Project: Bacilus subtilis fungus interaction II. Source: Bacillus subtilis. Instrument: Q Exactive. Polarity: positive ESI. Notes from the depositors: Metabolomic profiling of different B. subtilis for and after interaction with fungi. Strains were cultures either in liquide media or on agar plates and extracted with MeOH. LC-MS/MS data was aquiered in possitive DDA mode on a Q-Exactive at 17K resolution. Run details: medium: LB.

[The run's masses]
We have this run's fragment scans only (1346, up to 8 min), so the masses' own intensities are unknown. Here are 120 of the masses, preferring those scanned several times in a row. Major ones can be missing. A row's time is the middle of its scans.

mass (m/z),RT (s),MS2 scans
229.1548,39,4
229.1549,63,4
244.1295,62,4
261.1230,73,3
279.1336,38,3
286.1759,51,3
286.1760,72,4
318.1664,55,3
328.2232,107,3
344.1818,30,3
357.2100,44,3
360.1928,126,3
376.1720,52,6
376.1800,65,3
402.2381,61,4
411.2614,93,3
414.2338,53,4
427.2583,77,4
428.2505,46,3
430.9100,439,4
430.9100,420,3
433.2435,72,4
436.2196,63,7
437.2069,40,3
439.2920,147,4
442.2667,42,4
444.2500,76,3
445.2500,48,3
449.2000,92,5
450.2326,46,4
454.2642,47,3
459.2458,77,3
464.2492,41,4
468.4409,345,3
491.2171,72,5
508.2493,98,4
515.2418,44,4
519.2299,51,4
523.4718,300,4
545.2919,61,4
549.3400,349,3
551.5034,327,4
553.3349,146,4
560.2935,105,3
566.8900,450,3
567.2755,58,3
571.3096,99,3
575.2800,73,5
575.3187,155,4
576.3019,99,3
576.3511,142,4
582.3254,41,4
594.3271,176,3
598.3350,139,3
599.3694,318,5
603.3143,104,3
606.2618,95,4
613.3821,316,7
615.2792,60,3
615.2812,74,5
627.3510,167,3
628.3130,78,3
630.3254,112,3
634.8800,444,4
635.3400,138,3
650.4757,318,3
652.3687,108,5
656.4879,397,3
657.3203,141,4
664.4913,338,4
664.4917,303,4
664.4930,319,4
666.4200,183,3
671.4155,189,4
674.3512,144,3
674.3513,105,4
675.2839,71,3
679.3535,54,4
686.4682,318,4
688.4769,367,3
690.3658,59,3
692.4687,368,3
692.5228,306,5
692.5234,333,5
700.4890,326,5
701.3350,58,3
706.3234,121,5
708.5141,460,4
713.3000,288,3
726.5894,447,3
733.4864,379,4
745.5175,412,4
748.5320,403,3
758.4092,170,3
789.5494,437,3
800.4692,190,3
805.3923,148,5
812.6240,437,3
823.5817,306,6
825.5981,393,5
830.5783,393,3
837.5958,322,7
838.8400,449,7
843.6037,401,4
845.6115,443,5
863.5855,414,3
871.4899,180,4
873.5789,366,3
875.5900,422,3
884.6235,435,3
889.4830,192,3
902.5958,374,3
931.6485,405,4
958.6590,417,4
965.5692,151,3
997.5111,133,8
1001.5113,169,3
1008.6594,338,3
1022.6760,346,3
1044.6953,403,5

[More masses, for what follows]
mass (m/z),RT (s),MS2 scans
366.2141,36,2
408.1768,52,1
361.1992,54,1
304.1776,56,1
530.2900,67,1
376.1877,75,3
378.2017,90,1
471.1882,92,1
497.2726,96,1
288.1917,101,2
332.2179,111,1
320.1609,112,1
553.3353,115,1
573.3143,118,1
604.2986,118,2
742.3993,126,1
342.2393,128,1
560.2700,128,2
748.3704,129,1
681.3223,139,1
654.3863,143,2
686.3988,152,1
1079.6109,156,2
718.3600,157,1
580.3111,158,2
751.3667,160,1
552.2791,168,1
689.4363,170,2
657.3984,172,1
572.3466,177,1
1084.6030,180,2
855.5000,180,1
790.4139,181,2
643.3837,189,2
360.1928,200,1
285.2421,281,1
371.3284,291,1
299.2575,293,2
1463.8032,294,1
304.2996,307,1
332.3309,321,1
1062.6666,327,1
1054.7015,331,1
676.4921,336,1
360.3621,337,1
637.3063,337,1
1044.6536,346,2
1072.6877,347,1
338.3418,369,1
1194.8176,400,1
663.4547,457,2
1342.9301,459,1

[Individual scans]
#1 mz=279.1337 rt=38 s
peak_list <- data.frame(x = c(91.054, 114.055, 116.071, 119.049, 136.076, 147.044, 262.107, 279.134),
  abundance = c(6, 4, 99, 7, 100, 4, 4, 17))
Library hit: tyrosyl-proline; C14H18N2O4; [M+H]+; NC(Cc1ccc(O)cc1)C(=O)N1CCCC1C(=O)O.
Assigned peaks:
  91.054 C7H7+ benzyl/tropylium
  114.055 C5H8NO2+ (piece *N1CCCC1C(=O)O)
  116.071 C5H10NO2+ (piece *N1CCCC1C(=O)O)
  119.049 C8H7O+
  136.076 C8H10NO+ tyrosine immonium
  147.044 C9H7O2+
  262.107 C14H16NO4+ (loss of NH3)
  279.134 C14H19N2O4+ (precursor)

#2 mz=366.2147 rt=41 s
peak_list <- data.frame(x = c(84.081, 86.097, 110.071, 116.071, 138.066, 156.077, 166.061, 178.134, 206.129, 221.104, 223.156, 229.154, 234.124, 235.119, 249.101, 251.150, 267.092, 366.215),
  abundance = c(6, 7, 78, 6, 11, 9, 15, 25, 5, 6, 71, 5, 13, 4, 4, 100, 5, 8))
Tentatively CC(C)CC(NC(=O)C(N)Cc1cnc[nH]1)C(=O)N1CCCC1C(=O)O or a related isomer (C17H27N5O4, [M+H]+).
Possible structures for C17H27N5O4 [M+H]+ (probability):
  42% CC(C)CC(NC(=O)C(N)Cc1cnc[nH]1)C(=O)N1CCCC1C(=O)O
  16% CCC(C)C(NC(=O)C(N)Cc1cnc[nH]1)C(=O)N1CCCC1C(=O)O
  42% none of these
Assigned peaks:
  84.081 C5H10N+
  86.097 C5H12N+
  110.071 C5H8N3+
  116.071 C5H10NO2+
  138.066 C6H8N3O+
  156.077 C6H10N3O2+
  166.061 C7H8N3O2+
  178.134 C10H16N3+
  206.129 C11H16N3O+
  221.104 C10H13N4O2+
  223.156 C11H19N4O+
  229.154 C11H21N2O3+
  234.124 C12H16N3O2+
  235.119 C11H15N4O2+
  251.150 C12H19N4O2+
  366.215 C17H28N5O4+ (precursor)

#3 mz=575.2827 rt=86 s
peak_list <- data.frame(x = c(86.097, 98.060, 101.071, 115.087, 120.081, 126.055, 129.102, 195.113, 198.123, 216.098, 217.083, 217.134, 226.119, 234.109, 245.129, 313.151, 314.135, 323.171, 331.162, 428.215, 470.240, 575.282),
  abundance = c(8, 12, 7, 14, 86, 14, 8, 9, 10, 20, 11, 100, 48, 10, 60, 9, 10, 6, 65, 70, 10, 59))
Likely NC(=O)CCC(NC(=O)C1CCCN1C(=O)C1CCCN1C(=O)C(N)Cc1ccccc1)C(=O)NC(CO)C(=O)O or a close isomer (C27H38N6O8, [M+H]+).
Assigned peaks:
  86.097 C5H12N+
  98.060 C5H8NO+
  101.071 C4H9N2O+
  115.087 C5H11N2O+
  120.081 C8H10N+
  126.055 C6H8NO2+
  129.102 C6H13N2O+
  195.113 C10H15N2O2+
  198.123 C9H16N3O2+
  216.098 C8H14N3O4+
  217.134 C13H17N2O+
  226.119 C10H16N3O3+
  234.109 C8H16N3O5+
  245.129 C14H17N2O2+
  313.151 C13H21N4O5+
  314.135 C13H20N3O6+
  331.162 C13H23N4O6+
  428.215 C18H30N5O7+
  470.240 C24H32N5O5+
  575.282 C27H39N6O8+ (precursor)

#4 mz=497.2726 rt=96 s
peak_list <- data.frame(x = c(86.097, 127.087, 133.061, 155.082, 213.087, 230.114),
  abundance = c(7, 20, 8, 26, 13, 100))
Tentatively CCC(C)C(NC(=O)C1CCCN1C(=O)CN)C(=O)N1CCCC1C(=O)NC(CC(N)=O)C(=O)O or a related isomer (C22H36N6O7, [M+H]+).
Assigned peaks:
  86.097 C5H12N+
  127.087 C6H11N2O+
  133.061 C4H9N2O3+
  155.082 C7H11N2O2+
  213.087 C9H13N2O4+
  230.114 C9H16N3O4+

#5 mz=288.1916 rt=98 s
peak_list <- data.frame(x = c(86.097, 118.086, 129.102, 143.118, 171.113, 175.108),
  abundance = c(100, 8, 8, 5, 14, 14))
Tentatively Ile-Gly-Val, CCC(C)C(N)C(=O)NCC(=O)NC(C(=O)O)C(C)C or a related isomer (C13H25N3O4, [M+H]+). Class: Polypeptides.
Assigned peaks:
  86.097 C5H12N+
  118.086 C5H12NO2+
  129.102 C6H13N2O+
  143.118 C7H15N2O+
  171.113 C8H15N2O2+
  175.108 C7H15N2O3+

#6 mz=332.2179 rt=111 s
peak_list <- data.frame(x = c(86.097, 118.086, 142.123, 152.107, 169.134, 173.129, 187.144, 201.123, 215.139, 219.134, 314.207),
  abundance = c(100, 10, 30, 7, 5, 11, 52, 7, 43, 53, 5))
Tentatively Ile-Thr-Val, CCC(C)C(N)C(=O)NC(C(=O)NC(C(=O)O)C(C)C)C(C)O or a related isomer (C15H29N3O5, [M+H]+). Class: Polypeptides.
Possible structures for C15H29N3O5 [M+H]+ (probability):
  41% Ile-Thr-Val, CCC(C)C(N)C(=O)NC(C(=O)NC(C(=O)O)C(C)C)C(C)O
  7% Leu-Thr-Val, CC(C)CC(N)C(=O)NC(C(=O)NC(C(=O)O)C(C)C)C(C)O
  52% none of these
Assigned peaks:
  86.097 C5H12N+
  118.086 C5H12NO2+
  142.123 C8H16NO+
  152.107 C9H14NO+
  169.134 C9H17N2O+
  173.129 C8H17N2O2+
  187.144 C9H19N2O2+
  201.123 C9H17N2O3+
  215.139 C10H19N2O3+
  219.134 C9H19N2O4+
  314.207 C15H28N3O4+ (loss of H2O)

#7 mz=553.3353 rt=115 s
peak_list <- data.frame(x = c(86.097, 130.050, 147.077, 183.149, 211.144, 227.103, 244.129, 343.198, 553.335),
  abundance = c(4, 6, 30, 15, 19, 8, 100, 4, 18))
Tentatively CC(C)CC(N)C(=O)N1CCCC1C(=O)NC(C(=O)N1CCCC1C(=O)NC(CCC(N)=O)C(=O)O)C(C)C or a related isomer (C26H44N6O7, [M+H]+).
Assigned peaks:
  86.097 C5H12N+
  130.050 C5H8NO3+
  147.077 C5H11N2O3+
  183.149 C10H19N2O+
  211.144 C11H19N2O2+
  227.103 C10H15N2O4+
  244.129 C10H18N3O4+
  343.198 C15H27N4O5+
  553.335 C26H45N6O7+ (precursor)

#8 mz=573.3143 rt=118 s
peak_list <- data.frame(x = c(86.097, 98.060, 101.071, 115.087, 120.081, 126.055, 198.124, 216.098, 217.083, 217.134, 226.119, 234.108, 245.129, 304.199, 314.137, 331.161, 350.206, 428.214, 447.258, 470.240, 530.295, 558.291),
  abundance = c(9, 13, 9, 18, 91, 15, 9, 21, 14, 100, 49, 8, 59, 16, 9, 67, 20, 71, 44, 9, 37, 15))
Tentatively NC(N)=NCCCC(N)C(=O)NCC(=O)N1CCCC1C(=O)NC(Cc1ccccc1)C(=O)N1CCCC1C(=O)O or a related isomer (C27H40N8O6, [M+H]+). A better scan would help confirm this.
Possible structures for C27H40N8O6 [M+H]+ (probability):
  13% NC(N)=NCCCC(N)C(=O)NCC(=O)N1CCCC1C(=O)NC(Cc1ccccc1)C(=O)N1CCCC1C(=O)O
  87% none of these
Assigned peaks:
  86.097 C5H12N+
  98.060 C5H8NO+
  101.071 C4H9N2O+
  115.087 C5H11N2O+
  120.081 C8H10N+
  126.055 C6H8NO2+
  198.124 C9H16N3O2+
  217.134 C13H17N2O+
  226.119 C10H16N3O3+
  234.108 C8H16N3O5+
  245.129 C14H17N2O2+
  304.199 C12H26N5O4+
  350.206 C13H28N5O6+
  428.214 C16H28N8O6+•
  470.240 C24H32N5O5+
  558.291 C26H38N8O6+•

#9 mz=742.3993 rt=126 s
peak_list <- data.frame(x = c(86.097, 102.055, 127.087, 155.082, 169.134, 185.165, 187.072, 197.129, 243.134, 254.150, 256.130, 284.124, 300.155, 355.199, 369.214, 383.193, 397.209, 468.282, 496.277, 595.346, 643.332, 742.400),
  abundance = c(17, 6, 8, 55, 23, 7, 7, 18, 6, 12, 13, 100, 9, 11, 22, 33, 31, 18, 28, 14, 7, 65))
Tentatively CCC(C)C(NC(=O)C(CCC(=O)O)NC(=O)CNC(=O)C1CCCN1C(=O)C(N)C(C)C)C(=O)NC(C(=O)NC(CCC(=O)O)C(=O)O)C(C)C or a related isomer (C33H55N7O12, [M+H]+).
Assigned peaks:
  86.097 C5H12N+
  102.055 C4H8NO2+
  127.087 C6H11N2O+
  155.082 C7H11N2O2+
  169.134 C9H17N2O+
  185.165 C10H21N2O+
  187.072 C7H11N2O4+
  197.129 C10H17N2O2+
  243.134 C11H19N2O4+
  254.150 C12H20N3O3+
  284.124 C12H18N3O5+
  300.155 C13H22N3O5+
  643.332 C28H47N6O11+ (loss of C5H9NO)
  742.400 C33H56N7O12+ (precursor)

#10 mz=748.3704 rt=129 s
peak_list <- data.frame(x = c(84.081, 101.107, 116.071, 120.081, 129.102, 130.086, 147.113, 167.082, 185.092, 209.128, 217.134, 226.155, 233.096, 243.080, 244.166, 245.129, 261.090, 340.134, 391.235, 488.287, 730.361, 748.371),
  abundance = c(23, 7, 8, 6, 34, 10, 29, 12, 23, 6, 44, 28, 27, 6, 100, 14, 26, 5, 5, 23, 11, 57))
Likely CSCCC(NC(=O)C(N)CCC(=O)O)C(=O)N1CCCC1C(=O)NC(Cc1ccccc1)C(=O)N1CCCC1C(=O)NC(CCCCN)C(=O)O or a close isomer (C35H53N7O9S, [M+H]+).
Assigned peaks:
  84.081 C5H10N+
  101.107 C5H13N2+
  116.071 C5H10NO2+
  120.081 C8H10N+
  129.102 C6H13N2O+
  130.086 C6H12NO2+
  147.113 C6H15N2O2+
  167.082 C8H11N2O2+
  185.092 C8H13N2O3+
  209.128 C11H17N2O2+
  217.134 C13H17N2O+
  226.155 C11H20N3O2+
  244.166 C11H22N3O3+
  245.129 C14H17N2O2+
  730.361 C35H52N7O8S+ (loss of H2O)
  748.371 C35H54N7O9S+ (precursor)

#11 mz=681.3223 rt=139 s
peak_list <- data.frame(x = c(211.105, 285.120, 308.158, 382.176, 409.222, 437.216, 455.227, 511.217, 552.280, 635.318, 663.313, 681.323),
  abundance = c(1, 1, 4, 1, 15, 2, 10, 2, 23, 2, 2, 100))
Tentatively CC(NC(=O)C(N)C(C)C)C(=O)N1CCCC1C(=O)NC(Cc1ccccc1)C(=O)N1CCCC1C(=O)NC(CCC(=O)O)C(=O)O or a related isomer (C32H46N6O9, [M+Na]+).
Possible structures for C32H46N6O9 [M+Na]+ (probability):
  35% CC(NC(=O)C(N)C(C)C)C(=O)N1CCCC1C(=O)NC(Cc1ccccc1)C(=O)N1CCCC1C(=O)NC(CCC(=O)O)C(=O)O
  65% none of these
Assigned peaks:
  211.105 C8H16N2NaO3+
  552.280 C27H39N5NaO6+
  635.318 C31H44N6NaO7+ (loss of CH2O2)
  663.313 C32H44N6NaO8+ (loss of H2O)
  681.323 C32H46N6NaO9+ (precursor)

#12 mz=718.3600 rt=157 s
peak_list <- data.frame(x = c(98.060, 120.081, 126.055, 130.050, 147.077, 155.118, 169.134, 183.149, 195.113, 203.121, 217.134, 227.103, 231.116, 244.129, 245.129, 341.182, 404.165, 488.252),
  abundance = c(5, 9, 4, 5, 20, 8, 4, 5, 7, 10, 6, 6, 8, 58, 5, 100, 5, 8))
Tentatively CSCCC(NC(=O)C(N)C(C)C)C(=O)NC(Cc1ccccc1)C(=O)N1CCCC1C(=O)N1CCCC1C(=O)NC(CCC(N)=O)C(=O)O or a related isomer (C34H51N7O8S, [M+H]+).
Assigned peaks:
  98.060 C5H8NO+
  120.081 C8H10N+
  126.055 C6H8NO2+
  130.050 C5H8NO3+
  147.077 C5H11N2O3+
  155.118 C8H15N2O+
  169.134 C9H17N2O+
  183.149 C10H19N2O+
  195.113 C10H15N2O2+
  203.121 C9H19N2OS+
  217.134 C13H17N2O+
  227.103 C10H15N2O4+
  244.129 C10H18N3O4+
  245.129 C14H17N2O2+
  341.182 C15H25N4O5+
  404.165 C20H26N3O4S+

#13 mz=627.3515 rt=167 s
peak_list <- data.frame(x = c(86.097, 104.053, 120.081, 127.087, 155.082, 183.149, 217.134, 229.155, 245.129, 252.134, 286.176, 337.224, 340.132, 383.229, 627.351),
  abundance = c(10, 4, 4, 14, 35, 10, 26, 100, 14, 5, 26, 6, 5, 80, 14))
Likely Isoleucine, L-prolyl-phenylalanyl-prolylglycyl-prolyl-, CCC(C)C(NC(=O)C1CCCN1C(=O)CNC(=O)C1CCCN1C(=O)C(Cc1ccccc1)NC(=O)C1CCCN1)C(=O)O or a close isomer (C32H46N6O7, [M+H]+).
Assigned peaks:
  86.097 C5H12N+
  120.081 C8H10N+
  127.087 C6H11N2O+
  155.082 C7H11N2O2+
  183.149 C10H19N2O+
  217.134 C13H17N2O+
  229.155 C11H21N2O3+
  245.129 C14H17N2O2+
  252.134 C12H18N3O3+
  286.176 C13H24N3O4+
  383.229 C18H31N4O5+
  627.351 C32H47N6O7+ (precursor)

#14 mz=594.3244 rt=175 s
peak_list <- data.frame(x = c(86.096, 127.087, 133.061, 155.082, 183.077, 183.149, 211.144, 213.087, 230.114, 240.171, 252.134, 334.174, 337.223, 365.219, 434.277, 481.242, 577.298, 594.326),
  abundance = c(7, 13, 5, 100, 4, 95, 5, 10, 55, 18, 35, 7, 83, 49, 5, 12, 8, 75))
Tentatively CCC(C)C(NC(=O)C1CCCN1C(=O)CNC(=O)C1CCCN1)C(=O)N1CCCC1C(=O)NC(CC(N)=O)C(=O)O or a related isomer (C27H43N7O8, [M+H]+).
Assigned peaks:
  86.096 C5H12N+
  127.087 C6H11N2O+
  133.061 C4H9N2O3+
  155.082 C7H11N2O2+
  183.077 C8H11N2O3+
  183.149 C10H19N2O+
  211.144 C11H19N2O2+
  213.087 C9H13N2O4+
  230.114 C9H16N3O4+
  240.171 C12H22N3O2+
  252.134 C12H18N3O3+
  481.242 C21H33N6O7+
  577.298 C27H41N6O8+ (loss of NH3)
  594.326 C27H44N7O8+ (precursor)

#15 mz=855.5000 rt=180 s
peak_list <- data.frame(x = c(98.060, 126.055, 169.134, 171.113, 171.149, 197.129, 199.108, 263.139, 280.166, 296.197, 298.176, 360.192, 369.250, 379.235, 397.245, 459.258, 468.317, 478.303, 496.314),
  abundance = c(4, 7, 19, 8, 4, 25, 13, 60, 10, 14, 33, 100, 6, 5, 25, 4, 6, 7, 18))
Tentatively CC(C)C(NC(=O)C(NC(=O)C1CCCN1C(=O)C(N)C(C)O)C(C)C)C(=O)NC(C(=O)N1CCCC1C(=O)N1CCCC1C(=O)NC(Cc1ccccc1)C(=O)O)C(C)C or a related isomer (C43H66N8O10, [M+H]+).
Assigned peaks:
  98.060 C5H8NO+
  126.055 C6H8NO2+
  169.134 C9H17N2O+
  171.113 C8H15N2O2+
  171.149 C9H19N2O+
  197.129 C10H17N2O2+
  199.108 C9H15N2O3+
  263.139 C14H19N2O3+
  280.166 C14H22N3O3+
  296.197 C15H26N3O3+
  298.176 C14H24N3O4+

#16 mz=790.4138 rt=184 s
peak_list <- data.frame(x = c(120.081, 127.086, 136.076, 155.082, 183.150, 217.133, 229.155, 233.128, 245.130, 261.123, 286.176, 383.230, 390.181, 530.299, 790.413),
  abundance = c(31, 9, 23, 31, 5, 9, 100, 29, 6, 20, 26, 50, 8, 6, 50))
Likely CCC(C)C(NC(=O)C1CCCN1C(=O)CNC(=O)C1CCCN1C(=O)C(Cc1ccccc1)NC(=O)C1CCCN1C(=O)C(N)Cc1ccc(O)cc1)C(=O)O or a close isomer (C41H55N7O9, [M+H]+).
Assigned peaks:
  120.081 C8H10N+
  127.086 C6H11N2O+
  136.076 C8H10NO+
  155.082 C7H11N2O2+
  183.150 C10H19N2O+
  217.133 C13H17N2O+
  229.155 C11H21N2O3+
  233.128 C13H17N2O2+
  245.130 C14H17N2O2+
  261.123 C14H17N2O3+
  286.176 C13H24N3O4+
  390.181 C23H24N3O3+
  530.299 C27H40N5O6+
  790.413 C41H56N7O9+ (precursor)

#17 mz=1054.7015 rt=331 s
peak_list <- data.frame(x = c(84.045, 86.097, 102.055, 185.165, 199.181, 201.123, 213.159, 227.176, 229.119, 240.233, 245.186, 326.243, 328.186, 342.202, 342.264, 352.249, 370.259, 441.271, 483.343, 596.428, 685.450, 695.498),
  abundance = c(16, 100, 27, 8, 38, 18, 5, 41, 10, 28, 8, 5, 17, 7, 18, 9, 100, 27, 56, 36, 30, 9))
Tentatively CCC(C)CCCCCCCCC(O)CC(=O)NC(CCC(=O)O)C(=O)NC(CC(C)C)C(=O)NC(CC(C)C)C(=O)NC(C(=O)NC(CC(=O)O)C(=O)NC(CC(C)C)C(=O)NC(CC(C)C)C(=O)O)C(C)C or a related isomer (C53H95N7O14, [M+H]+).
Possible structures for C53H95N7O14 [M+H]+ (probability):
  19% CCC(C)CCCCCCCCC(O)CC(=O)NC(CCC(=O)O)C(=O)NC(CC(C)C)C(=O)NC(CC(C)C)C(=O)NC(C(=O)NC(CC(=O)O)C(=O)NC(CC(C)C)C(=O)NC(CC(C)C)C(=O)O)C(C)C
  12% CC(C)CCCCCCCCCC(O)CC(=O)NC(CCC(=O)O)C(=O)NC(CC(C)C)C(=O)NC(CC(C)C)C(=O)NC(C(=O)NC(CC(=O)O)C(=O)NC(CC(C)C)C(=O)NC(CC(C)C)C(=O)O)C(C)C
  5% Gageostatin B, CCC(C)CC(C)CCCCCC(O)CC(=O)NC(CCC(=O)O)C(=O)NC(CC(C)C)C(=O)NC(CC(C)C)C(=O)NC(C(=O)NC(CC(=O)O)C(=O)NC(CC(C)C)C(=O)NC(CC(C)C)C(=O)O)C(C)C
  64% none of these
Assigned peaks:
  84.045 C4H6NO+
  86.097 C5H12N+
  102.055 C4H8NO2+
  185.165 C10H21N2O+
  199.181 C11H23N2O+
  201.123 C9H17N2O3+
  213.159 C11H21N2O2+
  227.176 C12H23N2O2+
  240.233 C15H30NO+
  245.186 C12H25N2O3+
  326.243 C17H32N3O3+
  328.186 C15H26N3O5+
  342.202 C16H28N3O5+

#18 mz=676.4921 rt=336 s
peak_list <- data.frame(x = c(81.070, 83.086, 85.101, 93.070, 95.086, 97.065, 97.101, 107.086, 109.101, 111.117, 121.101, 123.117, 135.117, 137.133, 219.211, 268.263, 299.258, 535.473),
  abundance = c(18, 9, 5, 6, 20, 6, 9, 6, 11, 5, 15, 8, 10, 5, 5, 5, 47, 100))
[M+H]+ of PE 31:1, C36H70NO8P (rule-based lipid annotation).
Assigned peaks:
  81.070 C6H9+
  83.086 C6H11+
  85.101 C6H13+
  93.070 C7H9+
  95.086 C7H11+
  97.065 C6H9O+
  97.101 C7H13+
  107.086 C8H11+
  109.101 C8H13+
  111.117 C8H15+
  121.101 C9H13+
  123.117 C9H15+
  135.117 C10H15+
  137.133 C10H17+
  219.211 C16H27+
  268.263 C17H34NO+
  299.258 C18H35O3+
  535.473 C34H63O4+

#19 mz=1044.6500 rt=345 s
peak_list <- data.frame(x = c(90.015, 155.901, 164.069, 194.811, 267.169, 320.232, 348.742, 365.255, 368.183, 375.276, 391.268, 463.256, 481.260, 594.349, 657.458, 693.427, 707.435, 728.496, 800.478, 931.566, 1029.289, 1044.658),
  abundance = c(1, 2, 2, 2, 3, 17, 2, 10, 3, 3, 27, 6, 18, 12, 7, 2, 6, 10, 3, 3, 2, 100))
Surfactin B, CC(C)CCCCCCCCC1CC(=O)NC(CCC(=O)O)C(=O)NC(CC(C)C)C(=O)NC(CC(C)C)C(=O)NC(C(C)C)C(=O)NC(CC(=O)O)C(=O)NC(CC(C)C)C(=O)NC(CC(C)C)C(=O)O1 or a close isomer (C52H91N7O13, [M+Na]+).
Possible structures for C52H91N7O13 [M+Na]+ (probability):
  28% Surfactin B, CC(C)CCCCCCCCC1CC(=O)NC(CCC(=O)O)C(=O)NC(CC(C)C)C(=O)NC(CC(C)C)C(=O)NC(C(C)C)C(=O)NC(CC(=O)O)C(=O)NC(CC(C)C)C(=O)NC(CC(C)C)C(=O)O1
  17% CCC(C)C1NC(=O)C(CC(C)C)NC(=O)C(CC(=O)O)NC(=O)C(C(C)C)NC(=O)C(CC(C)C)NC(=O)C(CC(C)C)NC(=O)C(CCC(=O)O)NC(=O)CC(CCCCCCCCC(C)C)OC1=O
  11% CCC(C)CCCCCCCC1CC(=O)NC(CCC(=O)O)C(=O)NC(CC(C)C)C(=O)NC(CC(C)C)C(=O)NC(C(C)C)C(=O)NC(CC(=O)O)C(=O)NC(CC(C)C)C(=O)NC(CC(C)C)C(=O)O1
  9% Surfactin, CCCCCCCCCCCC1CC(=O)NC(CCC(=O)O)C(=O)NC(CC(C)C)C(=O)NC(CC(C)C)C(=O)NC(C(C)C)C(=O)NC(CC(=O)O)C(=O)NC(CC(C)C)C(=O)NC(CC(C)C)C(=O)O1
  3% CCCCCCCCCCCCCC1OC(=O)C(CC(C)C)NC(=O)C(CC(C)C)NC(=O)C(CC(=O)O)NC(=O)C(C(C)C)NC(=O)C(CC(C)C)NC(=O)C(C(C)C)NC(=O)C(CCC(=O)O)NC1=O
  32% none of these
Assigned peaks:
  320.232 C16H31N3NaO2+
  1044.658 C52H91N7NaO13+ (precursor)

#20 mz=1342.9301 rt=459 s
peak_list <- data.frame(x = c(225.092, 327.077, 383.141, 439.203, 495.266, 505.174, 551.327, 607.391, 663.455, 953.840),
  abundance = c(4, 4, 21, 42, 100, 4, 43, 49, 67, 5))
Likely Tris(2,4-di-tert-butylphenyl)phosphate, CC(C)(C)c1ccc(OP(=O)(Oc2ccc(C(C)(C)C)cc2C(C)(C)C)Oc2ccc(C(C)(C)C)cc2C(C)(C)C)c(C(C)(C)C)c1 (C42H63O4P, [2M+NH4]+). This ion alone may not settle the call.
Assigned peaks:
  225.092 C15H13O2+
  383.141 C22H24O4P+

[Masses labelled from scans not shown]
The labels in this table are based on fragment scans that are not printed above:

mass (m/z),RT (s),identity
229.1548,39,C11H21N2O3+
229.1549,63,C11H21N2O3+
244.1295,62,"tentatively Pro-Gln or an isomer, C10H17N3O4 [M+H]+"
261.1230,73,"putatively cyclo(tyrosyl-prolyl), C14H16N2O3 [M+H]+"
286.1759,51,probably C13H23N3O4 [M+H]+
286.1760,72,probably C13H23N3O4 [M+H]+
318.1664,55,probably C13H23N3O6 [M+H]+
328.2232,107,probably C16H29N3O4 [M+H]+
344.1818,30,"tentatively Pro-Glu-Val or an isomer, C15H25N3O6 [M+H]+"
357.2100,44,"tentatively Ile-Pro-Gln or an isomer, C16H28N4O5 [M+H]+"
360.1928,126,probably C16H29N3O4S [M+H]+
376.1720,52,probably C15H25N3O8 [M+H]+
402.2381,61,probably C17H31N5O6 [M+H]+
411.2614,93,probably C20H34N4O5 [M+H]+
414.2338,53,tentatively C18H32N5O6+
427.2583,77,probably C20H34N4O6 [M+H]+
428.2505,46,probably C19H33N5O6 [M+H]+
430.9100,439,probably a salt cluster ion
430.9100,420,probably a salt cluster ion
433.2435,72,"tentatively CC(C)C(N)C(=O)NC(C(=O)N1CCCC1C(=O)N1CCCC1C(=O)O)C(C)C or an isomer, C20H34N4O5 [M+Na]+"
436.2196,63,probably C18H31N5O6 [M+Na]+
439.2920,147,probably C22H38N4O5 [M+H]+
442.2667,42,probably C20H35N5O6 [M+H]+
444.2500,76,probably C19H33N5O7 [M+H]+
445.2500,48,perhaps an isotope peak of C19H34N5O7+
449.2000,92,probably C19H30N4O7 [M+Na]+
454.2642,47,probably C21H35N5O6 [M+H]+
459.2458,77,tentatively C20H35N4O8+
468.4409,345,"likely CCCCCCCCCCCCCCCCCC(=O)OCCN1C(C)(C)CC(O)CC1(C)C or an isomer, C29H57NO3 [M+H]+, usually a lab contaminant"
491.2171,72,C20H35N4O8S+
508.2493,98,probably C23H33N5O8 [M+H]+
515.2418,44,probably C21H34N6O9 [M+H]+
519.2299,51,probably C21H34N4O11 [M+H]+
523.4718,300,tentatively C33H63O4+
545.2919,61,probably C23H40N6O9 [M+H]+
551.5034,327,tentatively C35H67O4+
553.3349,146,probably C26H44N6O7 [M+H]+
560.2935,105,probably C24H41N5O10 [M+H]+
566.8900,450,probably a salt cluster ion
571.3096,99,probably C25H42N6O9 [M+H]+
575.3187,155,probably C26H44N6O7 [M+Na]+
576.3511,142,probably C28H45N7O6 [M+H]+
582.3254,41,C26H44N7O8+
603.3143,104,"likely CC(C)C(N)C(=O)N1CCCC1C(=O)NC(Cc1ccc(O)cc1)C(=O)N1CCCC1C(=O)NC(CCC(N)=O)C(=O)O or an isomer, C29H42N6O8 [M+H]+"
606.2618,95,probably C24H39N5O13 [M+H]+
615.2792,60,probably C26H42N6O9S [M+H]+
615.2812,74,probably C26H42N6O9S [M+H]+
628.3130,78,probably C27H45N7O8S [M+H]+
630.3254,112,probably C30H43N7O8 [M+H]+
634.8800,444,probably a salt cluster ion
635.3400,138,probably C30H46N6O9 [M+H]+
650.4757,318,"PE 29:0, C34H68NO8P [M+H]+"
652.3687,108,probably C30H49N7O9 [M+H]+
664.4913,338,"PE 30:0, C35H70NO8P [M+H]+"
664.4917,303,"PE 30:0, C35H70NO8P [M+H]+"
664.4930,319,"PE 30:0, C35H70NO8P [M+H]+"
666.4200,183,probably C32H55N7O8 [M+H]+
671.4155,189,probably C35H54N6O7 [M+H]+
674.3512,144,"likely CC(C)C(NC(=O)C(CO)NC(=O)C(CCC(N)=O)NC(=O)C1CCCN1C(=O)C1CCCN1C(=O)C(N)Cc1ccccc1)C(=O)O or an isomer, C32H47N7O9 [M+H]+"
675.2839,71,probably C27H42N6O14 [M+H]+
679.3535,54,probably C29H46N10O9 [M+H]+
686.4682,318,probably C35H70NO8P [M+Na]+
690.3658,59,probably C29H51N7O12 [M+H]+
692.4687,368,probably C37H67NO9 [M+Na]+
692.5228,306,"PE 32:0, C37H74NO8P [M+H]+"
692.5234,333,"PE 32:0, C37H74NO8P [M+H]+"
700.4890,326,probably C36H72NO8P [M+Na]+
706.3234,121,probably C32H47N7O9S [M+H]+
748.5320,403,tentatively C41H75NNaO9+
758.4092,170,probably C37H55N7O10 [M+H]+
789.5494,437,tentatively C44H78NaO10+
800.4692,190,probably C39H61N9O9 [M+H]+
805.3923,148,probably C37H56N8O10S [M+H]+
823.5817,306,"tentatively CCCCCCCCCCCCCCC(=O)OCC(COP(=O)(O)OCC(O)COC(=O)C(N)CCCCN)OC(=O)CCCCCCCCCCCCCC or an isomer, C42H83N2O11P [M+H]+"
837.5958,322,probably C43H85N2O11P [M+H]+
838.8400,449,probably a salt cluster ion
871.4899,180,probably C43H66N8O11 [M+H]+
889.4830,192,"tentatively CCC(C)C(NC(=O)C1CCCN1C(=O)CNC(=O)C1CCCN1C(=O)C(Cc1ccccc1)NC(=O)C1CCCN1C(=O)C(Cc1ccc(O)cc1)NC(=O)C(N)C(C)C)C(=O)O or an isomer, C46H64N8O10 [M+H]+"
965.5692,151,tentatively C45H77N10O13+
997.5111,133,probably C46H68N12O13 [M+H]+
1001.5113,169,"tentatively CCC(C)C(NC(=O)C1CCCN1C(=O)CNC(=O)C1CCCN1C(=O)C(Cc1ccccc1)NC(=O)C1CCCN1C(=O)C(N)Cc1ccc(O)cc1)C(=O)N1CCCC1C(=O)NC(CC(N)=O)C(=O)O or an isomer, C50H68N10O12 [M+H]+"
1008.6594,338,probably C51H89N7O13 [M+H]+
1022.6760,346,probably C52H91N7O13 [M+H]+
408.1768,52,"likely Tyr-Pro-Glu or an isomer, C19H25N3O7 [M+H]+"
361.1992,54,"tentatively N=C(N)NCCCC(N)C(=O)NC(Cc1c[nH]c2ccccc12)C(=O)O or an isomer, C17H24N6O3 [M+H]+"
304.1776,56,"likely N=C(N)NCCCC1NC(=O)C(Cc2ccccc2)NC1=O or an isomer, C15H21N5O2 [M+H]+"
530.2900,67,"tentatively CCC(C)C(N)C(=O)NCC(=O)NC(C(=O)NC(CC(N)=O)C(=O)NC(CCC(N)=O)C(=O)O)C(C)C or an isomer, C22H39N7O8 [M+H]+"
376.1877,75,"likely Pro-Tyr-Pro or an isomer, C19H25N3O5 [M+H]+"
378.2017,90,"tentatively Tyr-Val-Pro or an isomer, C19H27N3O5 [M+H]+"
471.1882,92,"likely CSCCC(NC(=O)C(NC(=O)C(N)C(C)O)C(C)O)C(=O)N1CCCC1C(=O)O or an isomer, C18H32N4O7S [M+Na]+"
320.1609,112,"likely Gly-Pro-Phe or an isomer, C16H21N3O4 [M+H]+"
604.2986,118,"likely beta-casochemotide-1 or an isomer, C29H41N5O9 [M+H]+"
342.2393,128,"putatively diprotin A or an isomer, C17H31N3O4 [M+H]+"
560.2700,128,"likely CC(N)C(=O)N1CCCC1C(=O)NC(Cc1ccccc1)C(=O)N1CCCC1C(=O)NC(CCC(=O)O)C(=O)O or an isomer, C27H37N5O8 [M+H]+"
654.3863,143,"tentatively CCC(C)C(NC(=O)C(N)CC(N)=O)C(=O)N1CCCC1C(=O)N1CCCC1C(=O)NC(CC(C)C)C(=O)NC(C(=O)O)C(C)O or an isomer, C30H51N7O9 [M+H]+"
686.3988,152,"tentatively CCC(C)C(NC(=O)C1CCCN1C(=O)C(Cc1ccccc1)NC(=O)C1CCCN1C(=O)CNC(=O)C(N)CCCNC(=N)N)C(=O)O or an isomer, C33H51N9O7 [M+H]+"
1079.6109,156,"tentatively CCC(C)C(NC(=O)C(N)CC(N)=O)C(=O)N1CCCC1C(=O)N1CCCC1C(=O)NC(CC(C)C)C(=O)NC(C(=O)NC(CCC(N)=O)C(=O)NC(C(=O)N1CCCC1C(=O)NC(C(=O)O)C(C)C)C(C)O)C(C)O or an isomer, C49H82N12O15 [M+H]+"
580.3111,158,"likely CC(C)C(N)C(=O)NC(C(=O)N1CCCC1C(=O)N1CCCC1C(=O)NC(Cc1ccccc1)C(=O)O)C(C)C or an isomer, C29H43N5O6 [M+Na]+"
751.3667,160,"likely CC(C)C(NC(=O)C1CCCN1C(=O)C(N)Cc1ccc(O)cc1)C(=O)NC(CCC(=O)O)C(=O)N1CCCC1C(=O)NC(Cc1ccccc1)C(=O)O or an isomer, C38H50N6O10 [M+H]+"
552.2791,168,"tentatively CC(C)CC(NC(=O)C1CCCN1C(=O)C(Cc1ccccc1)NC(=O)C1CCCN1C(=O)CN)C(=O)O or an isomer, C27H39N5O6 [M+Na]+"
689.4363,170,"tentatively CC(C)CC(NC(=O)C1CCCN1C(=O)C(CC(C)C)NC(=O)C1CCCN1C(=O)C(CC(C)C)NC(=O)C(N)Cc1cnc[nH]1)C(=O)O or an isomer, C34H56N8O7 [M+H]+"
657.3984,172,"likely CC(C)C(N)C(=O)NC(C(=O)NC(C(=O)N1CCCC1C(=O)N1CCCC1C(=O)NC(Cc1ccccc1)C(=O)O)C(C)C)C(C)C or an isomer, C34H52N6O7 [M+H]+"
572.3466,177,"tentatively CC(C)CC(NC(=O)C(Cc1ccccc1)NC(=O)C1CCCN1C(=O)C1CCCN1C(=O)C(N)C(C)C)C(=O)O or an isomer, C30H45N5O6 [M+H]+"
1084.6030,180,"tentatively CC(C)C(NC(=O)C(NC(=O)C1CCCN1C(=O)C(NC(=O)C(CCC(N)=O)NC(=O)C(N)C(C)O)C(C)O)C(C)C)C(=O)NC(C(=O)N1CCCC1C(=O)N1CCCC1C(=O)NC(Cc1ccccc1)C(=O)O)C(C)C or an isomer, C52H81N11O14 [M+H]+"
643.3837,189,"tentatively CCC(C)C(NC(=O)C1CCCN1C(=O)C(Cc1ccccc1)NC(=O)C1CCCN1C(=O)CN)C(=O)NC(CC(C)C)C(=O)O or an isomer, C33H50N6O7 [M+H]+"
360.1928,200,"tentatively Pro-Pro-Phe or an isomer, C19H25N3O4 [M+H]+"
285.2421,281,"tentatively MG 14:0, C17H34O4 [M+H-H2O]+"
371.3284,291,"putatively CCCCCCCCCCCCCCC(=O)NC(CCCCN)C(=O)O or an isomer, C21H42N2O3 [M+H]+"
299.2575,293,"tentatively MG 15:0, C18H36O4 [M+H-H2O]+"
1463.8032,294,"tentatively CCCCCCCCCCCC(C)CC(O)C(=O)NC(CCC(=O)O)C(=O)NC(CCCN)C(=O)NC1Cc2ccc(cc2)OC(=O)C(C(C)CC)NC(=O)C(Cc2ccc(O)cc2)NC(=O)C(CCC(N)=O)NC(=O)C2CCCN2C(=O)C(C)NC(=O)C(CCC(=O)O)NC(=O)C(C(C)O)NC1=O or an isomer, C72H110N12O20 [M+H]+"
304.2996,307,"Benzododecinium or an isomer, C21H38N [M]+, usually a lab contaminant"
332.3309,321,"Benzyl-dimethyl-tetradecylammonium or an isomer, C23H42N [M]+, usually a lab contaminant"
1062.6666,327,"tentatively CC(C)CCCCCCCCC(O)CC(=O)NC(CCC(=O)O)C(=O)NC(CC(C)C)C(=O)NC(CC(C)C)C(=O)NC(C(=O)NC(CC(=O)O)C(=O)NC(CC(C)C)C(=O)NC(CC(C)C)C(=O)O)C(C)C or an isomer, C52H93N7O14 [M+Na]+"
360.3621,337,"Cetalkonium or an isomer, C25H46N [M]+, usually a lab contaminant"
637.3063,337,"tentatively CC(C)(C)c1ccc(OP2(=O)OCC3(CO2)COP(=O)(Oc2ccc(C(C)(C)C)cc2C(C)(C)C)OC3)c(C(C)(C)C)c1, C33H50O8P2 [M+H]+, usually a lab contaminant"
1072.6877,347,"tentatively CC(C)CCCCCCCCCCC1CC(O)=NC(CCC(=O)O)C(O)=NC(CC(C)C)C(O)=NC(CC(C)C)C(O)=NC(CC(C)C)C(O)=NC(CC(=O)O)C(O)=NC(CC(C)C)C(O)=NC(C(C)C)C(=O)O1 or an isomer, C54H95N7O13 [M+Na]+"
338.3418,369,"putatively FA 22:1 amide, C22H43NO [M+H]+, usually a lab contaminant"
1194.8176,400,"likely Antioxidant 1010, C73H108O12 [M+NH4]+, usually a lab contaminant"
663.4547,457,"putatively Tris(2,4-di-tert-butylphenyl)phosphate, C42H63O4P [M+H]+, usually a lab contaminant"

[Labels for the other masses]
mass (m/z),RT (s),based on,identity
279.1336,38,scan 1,"putatively tyrosyl-proline, C14H18N2O4 [M+H]+"
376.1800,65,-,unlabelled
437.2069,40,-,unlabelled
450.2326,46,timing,probably [M+Na]+ of the molecule that gives 428.2505 (C19H33N5O6)
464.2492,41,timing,probably [M+Na]+ of the molecule that gives 442.2667 (C20H35N5O6)
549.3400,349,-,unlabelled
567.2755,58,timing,probably [M+Na]+ of the molecule that gives 545.2919 (C23H40N6O9)
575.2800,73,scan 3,"likely NC(=O)CCC(NC(=O)C1CCCN1C(=O)C1CCCN1C(=O)C(N)Cc1ccccc1)C(=O)NC(CO)C(=O)O or an isomer, C27H38N6O8 [M+H]+"
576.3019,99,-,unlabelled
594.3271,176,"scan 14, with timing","tentatively CCC(C)C(NC(=O)C1CCCN1C(=O)CNC(=O)C1CCCN1)C(=O)N1CCCC1C(=O)NC(CC(N)=O)C(=O)O or an isomer, C27H43N7O8 [M+H]+, though it may just be [M+Na]+ of the molecule that gives 572.3466 (C30H45N5O6)"
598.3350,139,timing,probably [M+Na]+ of the molecule that gives 576.3511 (C28H45N7O6)
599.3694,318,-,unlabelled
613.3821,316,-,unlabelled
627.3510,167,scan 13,"likely Isoleucine, L-prolyl-phenylalanyl-prolylglycyl-prolyl- or an isomer, C32H46N6O7 [M+H]+"
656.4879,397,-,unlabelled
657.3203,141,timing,probably [M+Na]+ of the molecule that gives 635.3400 (C30H46N6O9)
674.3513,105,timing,probably [M+Na]+ of the molecule that gives 652.3687 (C30H49N7O9)
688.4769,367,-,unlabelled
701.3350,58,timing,probably [M+Na]+ of the molecule that gives 679.3535 (C29H46N10O9)
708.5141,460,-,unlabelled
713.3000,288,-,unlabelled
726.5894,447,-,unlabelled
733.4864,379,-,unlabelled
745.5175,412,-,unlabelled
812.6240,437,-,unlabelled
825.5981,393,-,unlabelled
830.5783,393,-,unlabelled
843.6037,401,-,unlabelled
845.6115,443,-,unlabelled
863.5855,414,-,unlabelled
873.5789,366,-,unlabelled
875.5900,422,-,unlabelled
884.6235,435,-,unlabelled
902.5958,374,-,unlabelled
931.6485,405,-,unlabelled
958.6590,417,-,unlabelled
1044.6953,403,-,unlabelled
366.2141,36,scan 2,"tentatively CC(C)CC(NC(=O)C(N)Cc1cnc[nH]1)C(=O)N1CCCC1C(=O)O or an isomer, C17H27N5O4 [M+H]+"
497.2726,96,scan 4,"tentatively CCC(C)C(NC(=O)C1CCCN1C(=O)CN)C(=O)N1CCCC1C(=O)NC(CC(N)=O)C(=O)O or an isomer, C22H36N6O7 [M+H]+"
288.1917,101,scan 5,"tentatively Ile-Gly-Val or an isomer, C13H25N3O4 [M+H]+"
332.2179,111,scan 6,"tentatively Ile-Thr-Val or an isomer, C15H29N3O5 [M+H]+"
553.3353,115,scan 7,"tentatively CC(C)CC(N)C(=O)N1CCCC1C(=O)NC(C(=O)N1CCCC1C(=O)NC(CCC(N)=O)C(=O)O)C(C)C or an isomer, C26H44N6O7 [M+H]+"
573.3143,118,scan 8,"tentatively NC(N)=NCCCC(N)C(=O)NCC(=O)N1CCCC1C(=O)NC(Cc1ccccc1)C(=O)N1CCCC1C(=O)O or an isomer, C27H40N8O6 [M+H]+"
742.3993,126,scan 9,"tentatively CCC(C)C(NC(=O)C(CCC(=O)O)NC(=O)CNC(=O)C1CCCN1C(=O)C(N)C(C)C)C(=O)NC(C(=O)NC(CCC(=O)O)C(=O)O)C(C)C or an isomer, C33H55N7O12 [M+H]+"
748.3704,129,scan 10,"likely CSCCC(NC(=O)C(N)CCC(=O)O)C(=O)N1CCCC1C(=O)NC(Cc1ccccc1)C(=O)N1CCCC1C(=O)NC(CCCCN)C(=O)O or an isomer, C35H53N7O9S [M+H]+"
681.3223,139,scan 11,"tentatively CC(NC(=O)C(N)C(C)C)C(=O)N1CCCC1C(=O)NC(Cc1ccccc1)C(=O)N1CCCC1C(=O)NC(CCC(=O)O)C(=O)O or an isomer, C32H46N6O9 [M+Na]+"
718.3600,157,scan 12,"tentatively CSCCC(NC(=O)C(N)C(C)C)C(=O)NC(Cc1ccccc1)C(=O)N1CCCC1C(=O)N1CCCC1C(=O)NC(CCC(N)=O)C(=O)O or an isomer, C34H51N7O8S [M+H]+"
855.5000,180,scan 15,"tentatively CC(C)C(NC(=O)C(NC(=O)C1CCCN1C(=O)C(N)C(C)O)C(C)C)C(=O)NC(C(=O)N1CCCC1C(=O)N1CCCC1C(=O)NC(Cc1ccccc1)C(=O)O)C(C)C or an isomer, C43H66N8O10 [M+H]+"
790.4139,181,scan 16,"likely CCC(C)C(NC(=O)C1CCCN1C(=O)CNC(=O)C1CCCN1C(=O)C(Cc1ccccc1)NC(=O)C1CCCN1C(=O)C(N)Cc1ccc(O)cc1)C(=O)O or an isomer, C41H55N7O9 [M+H]+"
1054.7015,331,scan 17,"tentatively CCC(C)CCCCCCCCC(O)CC(=O)NC(CCC(=O)O)C(=O)NC(CC(C)C)C(=O)NC(CC(C)C)C(=O)NC(C(=O)NC(CC(=O)O)C(=O)NC(CC(C)C)C(=O)NC(CC(C)C)C(=O)O)C(C)C or an isomer, C53H95N7O14 [M+H]+"
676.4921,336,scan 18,"PE 31:1, C36H70NO8P [M+H]+"
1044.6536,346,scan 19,"Surfactin B or an isomer, C52H91N7O13 [M+Na]+"
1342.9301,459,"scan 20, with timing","probably [2M+NH4]+ of the molecule that gives 663.4547 (putatively Tris(2,4-di-tert-butylphenyl)phosphate), usually a lab contaminant"

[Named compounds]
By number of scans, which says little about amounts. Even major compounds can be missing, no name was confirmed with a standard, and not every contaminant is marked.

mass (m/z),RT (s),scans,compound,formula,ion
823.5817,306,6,tentatively CCCCCCCCCCCCCCC(=O)OCC(COP(=O)(O)OCC(O)COC(=O)C(N)CCCCN)OC(=O)CCCCCCCCCCCCCC or an isomer,C42H83N2O11P,[M+H]+
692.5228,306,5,PE 32:0,C37H74NO8P,[M+H]+
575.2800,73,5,likely NC(=O)CCC(NC(=O)C1CCCN1C(=O)C1CCCN1C(=O)C(N)Cc1ccccc1)C(=O)NC(CO)C(=O)O or an isomer,C27H38N6O8,[M+H]+
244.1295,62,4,tentatively Pro-Gln or an isomer,C10H17N3O4,[M+H]+
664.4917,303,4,PE 30:0,C35H70NO8P,[M+H]+
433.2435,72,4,tentatively CC(C)C(N)C(=O)NC(C(=O)N1CCCC1C(=O)N1CCCC1C(=O)O)C(C)C or an isomer,C20H34N4O5,[M+Na]+
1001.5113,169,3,tentatively CCC(C)C(NC(=O)C1CCCN1C(=O)CNC(=O)C1CCCN1C(=O)C(Cc1ccccc1)NC(=O)C1CCCN1C(=O)C(N)Cc1ccc(O)cc1)C(=O)N1CCCC1C(=O)NC(CC(N)=O)C(=O)O or an isomer,C50H68N10O12,[M+H]+
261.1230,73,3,putatively cyclo(tyrosyl-prolyl),C14H16N2O3,[M+H]+
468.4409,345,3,"likely CCCCCCCCCCCCCCCCCC(=O)OCCN1C(C)(C)CC(O)CC1(C)C or an isomer, usually a lab contaminant",C29H57NO3,[M+H]+
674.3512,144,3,likely CC(C)C(NC(=O)C(CO)NC(=O)C(CCC(N)=O)NC(=O)C1CCCN1C(=O)C1CCCN1C(=O)C(N)Cc1ccccc1)C(=O)O or an isomer,C32H47N7O9,[M+H]+
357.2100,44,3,tentatively Ile-Pro-Gln or an isomer,C16H28N4O5,[M+H]+
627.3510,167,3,"likely Isoleucine, L-prolyl-phenylalanyl-prolylglycyl-prolyl- or an isomer",C32H46N6O7,[M+H]+
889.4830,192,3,tentatively CCC(C)C(NC(=O)C1CCCN1C(=O)CNC(=O)C1CCCN1C(=O)C(Cc1ccccc1)NC(=O)C1CCCN1C(=O)C(Cc1ccc(O)cc1)NC(=O)C(N)C(C)C)C(=O)O or an isomer,C46H64N8O10,[M+H]+
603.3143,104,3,likely CC(C)C(N)C(=O)N1CCCC1C(=O)NC(Cc1ccc(O)cc1)C(=O)N1CCCC1C(=O)NC(CCC(N)=O)C(=O)O or an isomer,C29H42N6O8,[M+H]+
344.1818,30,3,tentatively Pro-Glu-Val or an isomer,C15H25N3O6,[M+H]+
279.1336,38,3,putatively tyrosyl-proline,C14H18N2O4,[M+H]+
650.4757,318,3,PE 29:0,C34H68NO8P,[M+H]+
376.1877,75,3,likely Pro-Tyr-Pro or an isomer,C19H25N3O5,[M+H]+
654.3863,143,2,tentatively CCC(C)C(NC(=O)C(N)CC(N)=O)C(=O)N1CCCC1C(=O)N1CCCC1C(=O)NC(CC(C)C)C(=O)NC(C(=O)O)C(C)O or an isomer,C30H51N7O9,[M+H]+
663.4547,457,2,"putatively Tris(2,4-di-tert-butylphenyl)phosphate, usually a lab contaminant",C42H63O4P,[M+H]+
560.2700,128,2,likely CC(N)C(=O)N1CCCC1C(=O)NC(Cc1ccccc1)C(=O)N1CCCC1C(=O)NC(CCC(=O)O)C(=O)O or an isomer,C27H37N5O8,[M+H]+
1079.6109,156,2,tentatively CCC(C)C(NC(=O)C(N)CC(N)=O)C(=O)N1CCCC1C(=O)N1CCCC1C(=O)NC(CC(C)C)C(=O)NC(C(=O)NC(CCC(N)=O)C(=O)NC(C(=O)N1CCCC1C(=O)NC(C(=O)O)C(C)C)C(C)O)C(C)O or an isomer,C49H82N12O15,[M+H]+
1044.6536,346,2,Surfactin B or an isomer,C52H91N7O13,[M+Na]+
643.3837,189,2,tentatively CCC(C)C(NC(=O)C1CCCN1C(=O)C(Cc1ccccc1)NC(=O)C1CCCN1C(=O)CN)C(=O)NC(CC(C)C)C(=O)O or an isomer,C33H50N6O7,[M+H]+
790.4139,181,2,likely CCC(C)C(NC(=O)C1CCCN1C(=O)CNC(=O)C1CCCN1C(=O)C(Cc1ccccc1)NC(=O)C1CCCN1C(=O)C(N)Cc1ccc(O)cc1)C(=O)O or an isomer,C41H55N7O9,[M+H]+
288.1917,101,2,tentatively Ile-Gly-Val or an isomer,C13H25N3O4,[M+H]+
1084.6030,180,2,tentatively CC(C)C(NC(=O)C(NC(=O)C1CCCN1C(=O)C(NC(=O)C(CCC(N)=O)NC(=O)C(N)C(C)O)C(C)O)C(C)C)C(=O)NC(C(=O)N1CCCC1C(=O)N1CCCC1C(=O)NC(Cc1ccccc1)C(=O)O)C(C)C or an isomer,C52H81N11O14,[M+H]+
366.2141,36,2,tentatively CC(C)CC(NC(=O)C(N)Cc1cnc[nH]1)C(=O)N1CCCC1C(=O)O or an isomer,C17H27N5O4,[M+H]+
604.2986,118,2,likely beta-casochemotide-1 or an isomer,C29H41N5O9,[M+H]+
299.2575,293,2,tentatively MG 15:0,C18H36O4,[M+H-H2O]+
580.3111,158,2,likely CC(C)C(N)C(=O)NC(C(=O)N1CCCC1C(=O)N1CCCC1C(=O)NC(Cc1ccccc1)C(=O)O)C(C)C or an isomer,C29H43N5O6,[M+Na]+
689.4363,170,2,tentatively CC(C)CC(NC(=O)C1CCCN1C(=O)C(CC(C)C)NC(=O)C1CCCN1C(=O)C(CC(C)C)NC(=O)C(N)Cc1cnc[nH]1)C(=O)O or an isomer,C34H56N8O7,[M+H]+
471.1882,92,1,likely CSCCC(NC(=O)C(NC(=O)C(N)C(C)O)C(C)O)C(=O)N1CCCC1C(=O)O or an isomer,C18H32N4O7S,[M+Na]+
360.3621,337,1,"Cetalkonium or an isomer, usually a lab contaminant",C25H46N,[M]+
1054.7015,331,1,tentatively CCC(C)CCCCCCCCC(O)CC(=O)NC(CCC(=O)O)C(=O)NC(CC(C)C)C(=O)NC(CC(C)C)C(=O)NC(C(=O)NC(CC(=O)O)C(=O)NC(CC(C)C)C(=O)NC(CC(C)C)C(=O)O)C(C)C or an isomer,C53H95N7O14,[M+H]+
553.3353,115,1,tentatively CC(C)CC(N)C(=O)N1CCCC1C(=O)NC(C(=O)N1CCCC1C(=O)NC(CCC(N)=O)C(=O)O)C(C)C or an isomer,C26H44N6O7,[M+H]+
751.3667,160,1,likely CC(C)C(NC(=O)C1CCCN1C(=O)C(N)Cc1ccc(O)cc1)C(=O)NC(CCC(=O)O)C(=O)N1CCCC1C(=O)NC(Cc1ccccc1)C(=O)O or an isomer,C38H50N6O10,[M+H]+
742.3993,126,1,tentatively CCC(C)C(NC(=O)C(CCC(=O)O)NC(=O)CNC(=O)C1CCCN1C(=O)C(N)C(C)C)C(=O)NC(C(=O)NC(CCC(=O)O)C(=O)O)C(C)C or an isomer,C33H55N7O12,[M+H]+
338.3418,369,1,"putatively FA 22:1 amide, usually a lab contaminant",C22H43NO,[M+H]+
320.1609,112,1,likely Gly-Pro-Phe or an isomer,C16H21N3O4,[M+H]+
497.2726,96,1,tentatively CCC(C)C(NC(=O)C1CCCN1C(=O)CN)C(=O)N1CCCC1C(=O)NC(CC(N)=O)C(=O)O or an isomer,C22H36N6O7,[M+H]+
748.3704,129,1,likely CSCCC(NC(=O)C(N)CCC(=O)O)C(=O)N1CCCC1C(=O)NC(Cc1ccccc1)C(=O)N1CCCC1C(=O)NC(CCCCN)C(=O)O or an isomer,C35H53N7O9S,[M+H]+
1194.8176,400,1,"likely Antioxidant 1010, usually a lab contaminant",C73H108O12,[M+NH4]+
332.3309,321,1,"Benzyl-dimethyl-tetradecylammonium or an isomer, usually a lab contaminant",C23H42N,[M]+
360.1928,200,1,tentatively Pro-Pro-Phe or an isomer,C19H25N3O4,[M+H]+
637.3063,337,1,"tentatively CC(C)(C)c1ccc(OP2(=O)OCC3(CO2)COP(=O)(Oc2ccc(C(C)(C)C)cc2C(C)(C)C)OC3)c(C(C)(C)C)c1, usually a lab contaminant",C33H50O8P2,[M+H]+
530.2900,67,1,tentatively CCC(C)C(N)C(=O)NCC(=O)NC(C(=O)NC(CC(N)=O)C(=O)NC(CCC(N)=O)C(=O)O)C(C)C or an isomer,C22H39N7O8,[M+H]+
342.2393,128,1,putatively diprotin A or an isomer,C17H31N3O4,[M+H]+
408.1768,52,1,likely Tyr-Pro-Glu or an isomer,C19H25N3O7,[M+H]+
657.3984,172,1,likely CC(C)C(N)C(=O)NC(C(=O)NC(C(=O)N1CCCC1C(=O)N1CCCC1C(=O)NC(Cc1ccccc1)C(=O)O)C(C)C)C(C)C or an isomer,C34H52N6O7,[M+H]+
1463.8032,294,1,tentatively CCCCCCCCCCCC(C)CC(O)C(=O)NC(CCC(=O)O)C(=O)NC(CCCN)C(=O)NC1Cc2ccc(cc2)OC(=O)C(C(C)CC)NC(=O)C(Cc2ccc(O)cc2)NC(=O)C(CCC(N)=O)NC(=O)C2CCCN2C(=O)C(C)NC(=O)C(CCC(=O)O)NC(=O)C(C(C)O)NC1=O or an isomer,C72H110N12O20,[M+H]+
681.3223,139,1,tentatively CC(NC(=O)C(N)C(C)C)C(=O)N1CCCC1C(=O)NC(Cc1ccccc1)C(=O)N1CCCC1C(=O)NC(CCC(=O)O)C(=O)O or an isomer,C32H46N6O9,[M+Na]+
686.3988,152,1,tentatively CCC(C)C(NC(=O)C1CCCN1C(=O)C(Cc1ccccc1)NC(=O)C1CCCN1C(=O)CNC(=O)C(N)CCCNC(=N)N)C(=O)O or an isomer,C33H51N9O7,[M+H]+
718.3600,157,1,tentatively CSCCC(NC(=O)C(N)C(C)C)C(=O)NC(Cc1ccccc1)C(=O)N1CCCC1C(=O)N1CCCC1C(=O)NC(CCC(N)=O)C(=O)O or an isomer,C34H51N7O8S,[M+H]+
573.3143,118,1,tentatively NC(N)=NCCCC(N)C(=O)NCC(=O)N1CCCC1C(=O)NC(Cc1ccccc1)C(=O)N1CCCC1C(=O)O or an isomer,C27H40N8O6,[M+H]+
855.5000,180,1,tentatively CC(C)C(NC(=O)C(NC(=O)C1CCCN1C(=O)C(N)C(C)O)C(C)C)C(=O)NC(C(=O)N1CCCC1C(=O)N1CCCC1C(=O)NC(Cc1ccccc1)C(=O)O)C(C)C or an isomer,C43H66N8O10,[M+H]+
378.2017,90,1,tentatively Tyr-Val-Pro or an isomer,C19H27N3O5,[M+H]+
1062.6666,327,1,tentatively CC(C)CCCCCCCCC(O)CC(=O)NC(CCC(=O)O)C(=O)NC(CC(C)C)C(=O)NC(CC(C)C)C(=O)NC(C(=O)NC(CC(=O)O)C(=O)NC(CC(C)C)C(=O)NC(CC(C)C)C(=O)O)C(C)C or an isomer,C52H93N7O14,[M+Na]+
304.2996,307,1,"Benzododecinium or an isomer, usually a lab contaminant",C21H38N,[M]+
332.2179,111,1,tentatively Ile-Thr-Val or an isomer,C15H29N3O5,[M+H]+
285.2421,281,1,tentatively MG 14:0,C17H34O4,[M+H-H2O]+
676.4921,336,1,PE 31:1,C36H70NO8P,[M+H]+
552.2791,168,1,tentatively CC(C)CC(NC(=O)C1CCCN1C(=O)C(Cc1ccccc1)NC(=O)C1CCCN1C(=O)CN)C(=O)O or an isomer,C27H39N5O6,[M+Na]+
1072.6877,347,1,tentatively CC(C)CCCCCCCCCCC1CC(O)=NC(CCC(=O)O)C(O)=NC(CC(C)C)C(O)=NC(CC(C)C)C(O)=NC(CC(C)C)C(O)=NC(CC(=O)O)C(O)=NC(CC(C)C)C(O)=NC(C(C)C)C(=O)O1 or an isomer,C54H95N7O13,[M+Na]+
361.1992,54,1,tentatively N=C(N)NCCCC(N)C(=O)NC(Cc1c[nH]c2ccccc12)C(=O)O or an isomer,C17H24N6O3,[M+H]+
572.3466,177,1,tentatively CC(C)CC(NC(=O)C(Cc1ccccc1)NC(=O)C1CCCN1C(=O)C1CCCN1C(=O)C(N)C(C)C)C(=O)O or an isomer,C30H45N5O6,[M+H]+
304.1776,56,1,likely N=C(N)NCCCC1NC(=O)C(Cc2ccccc2)NC1=O or an isomer,C15H21N5O2,[M+H]+
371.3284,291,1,putatively CCCCCCCCCCCCCCC(=O)NC(CCCCN)C(=O)O or an isomer,C21H42N2O3,[M+H]+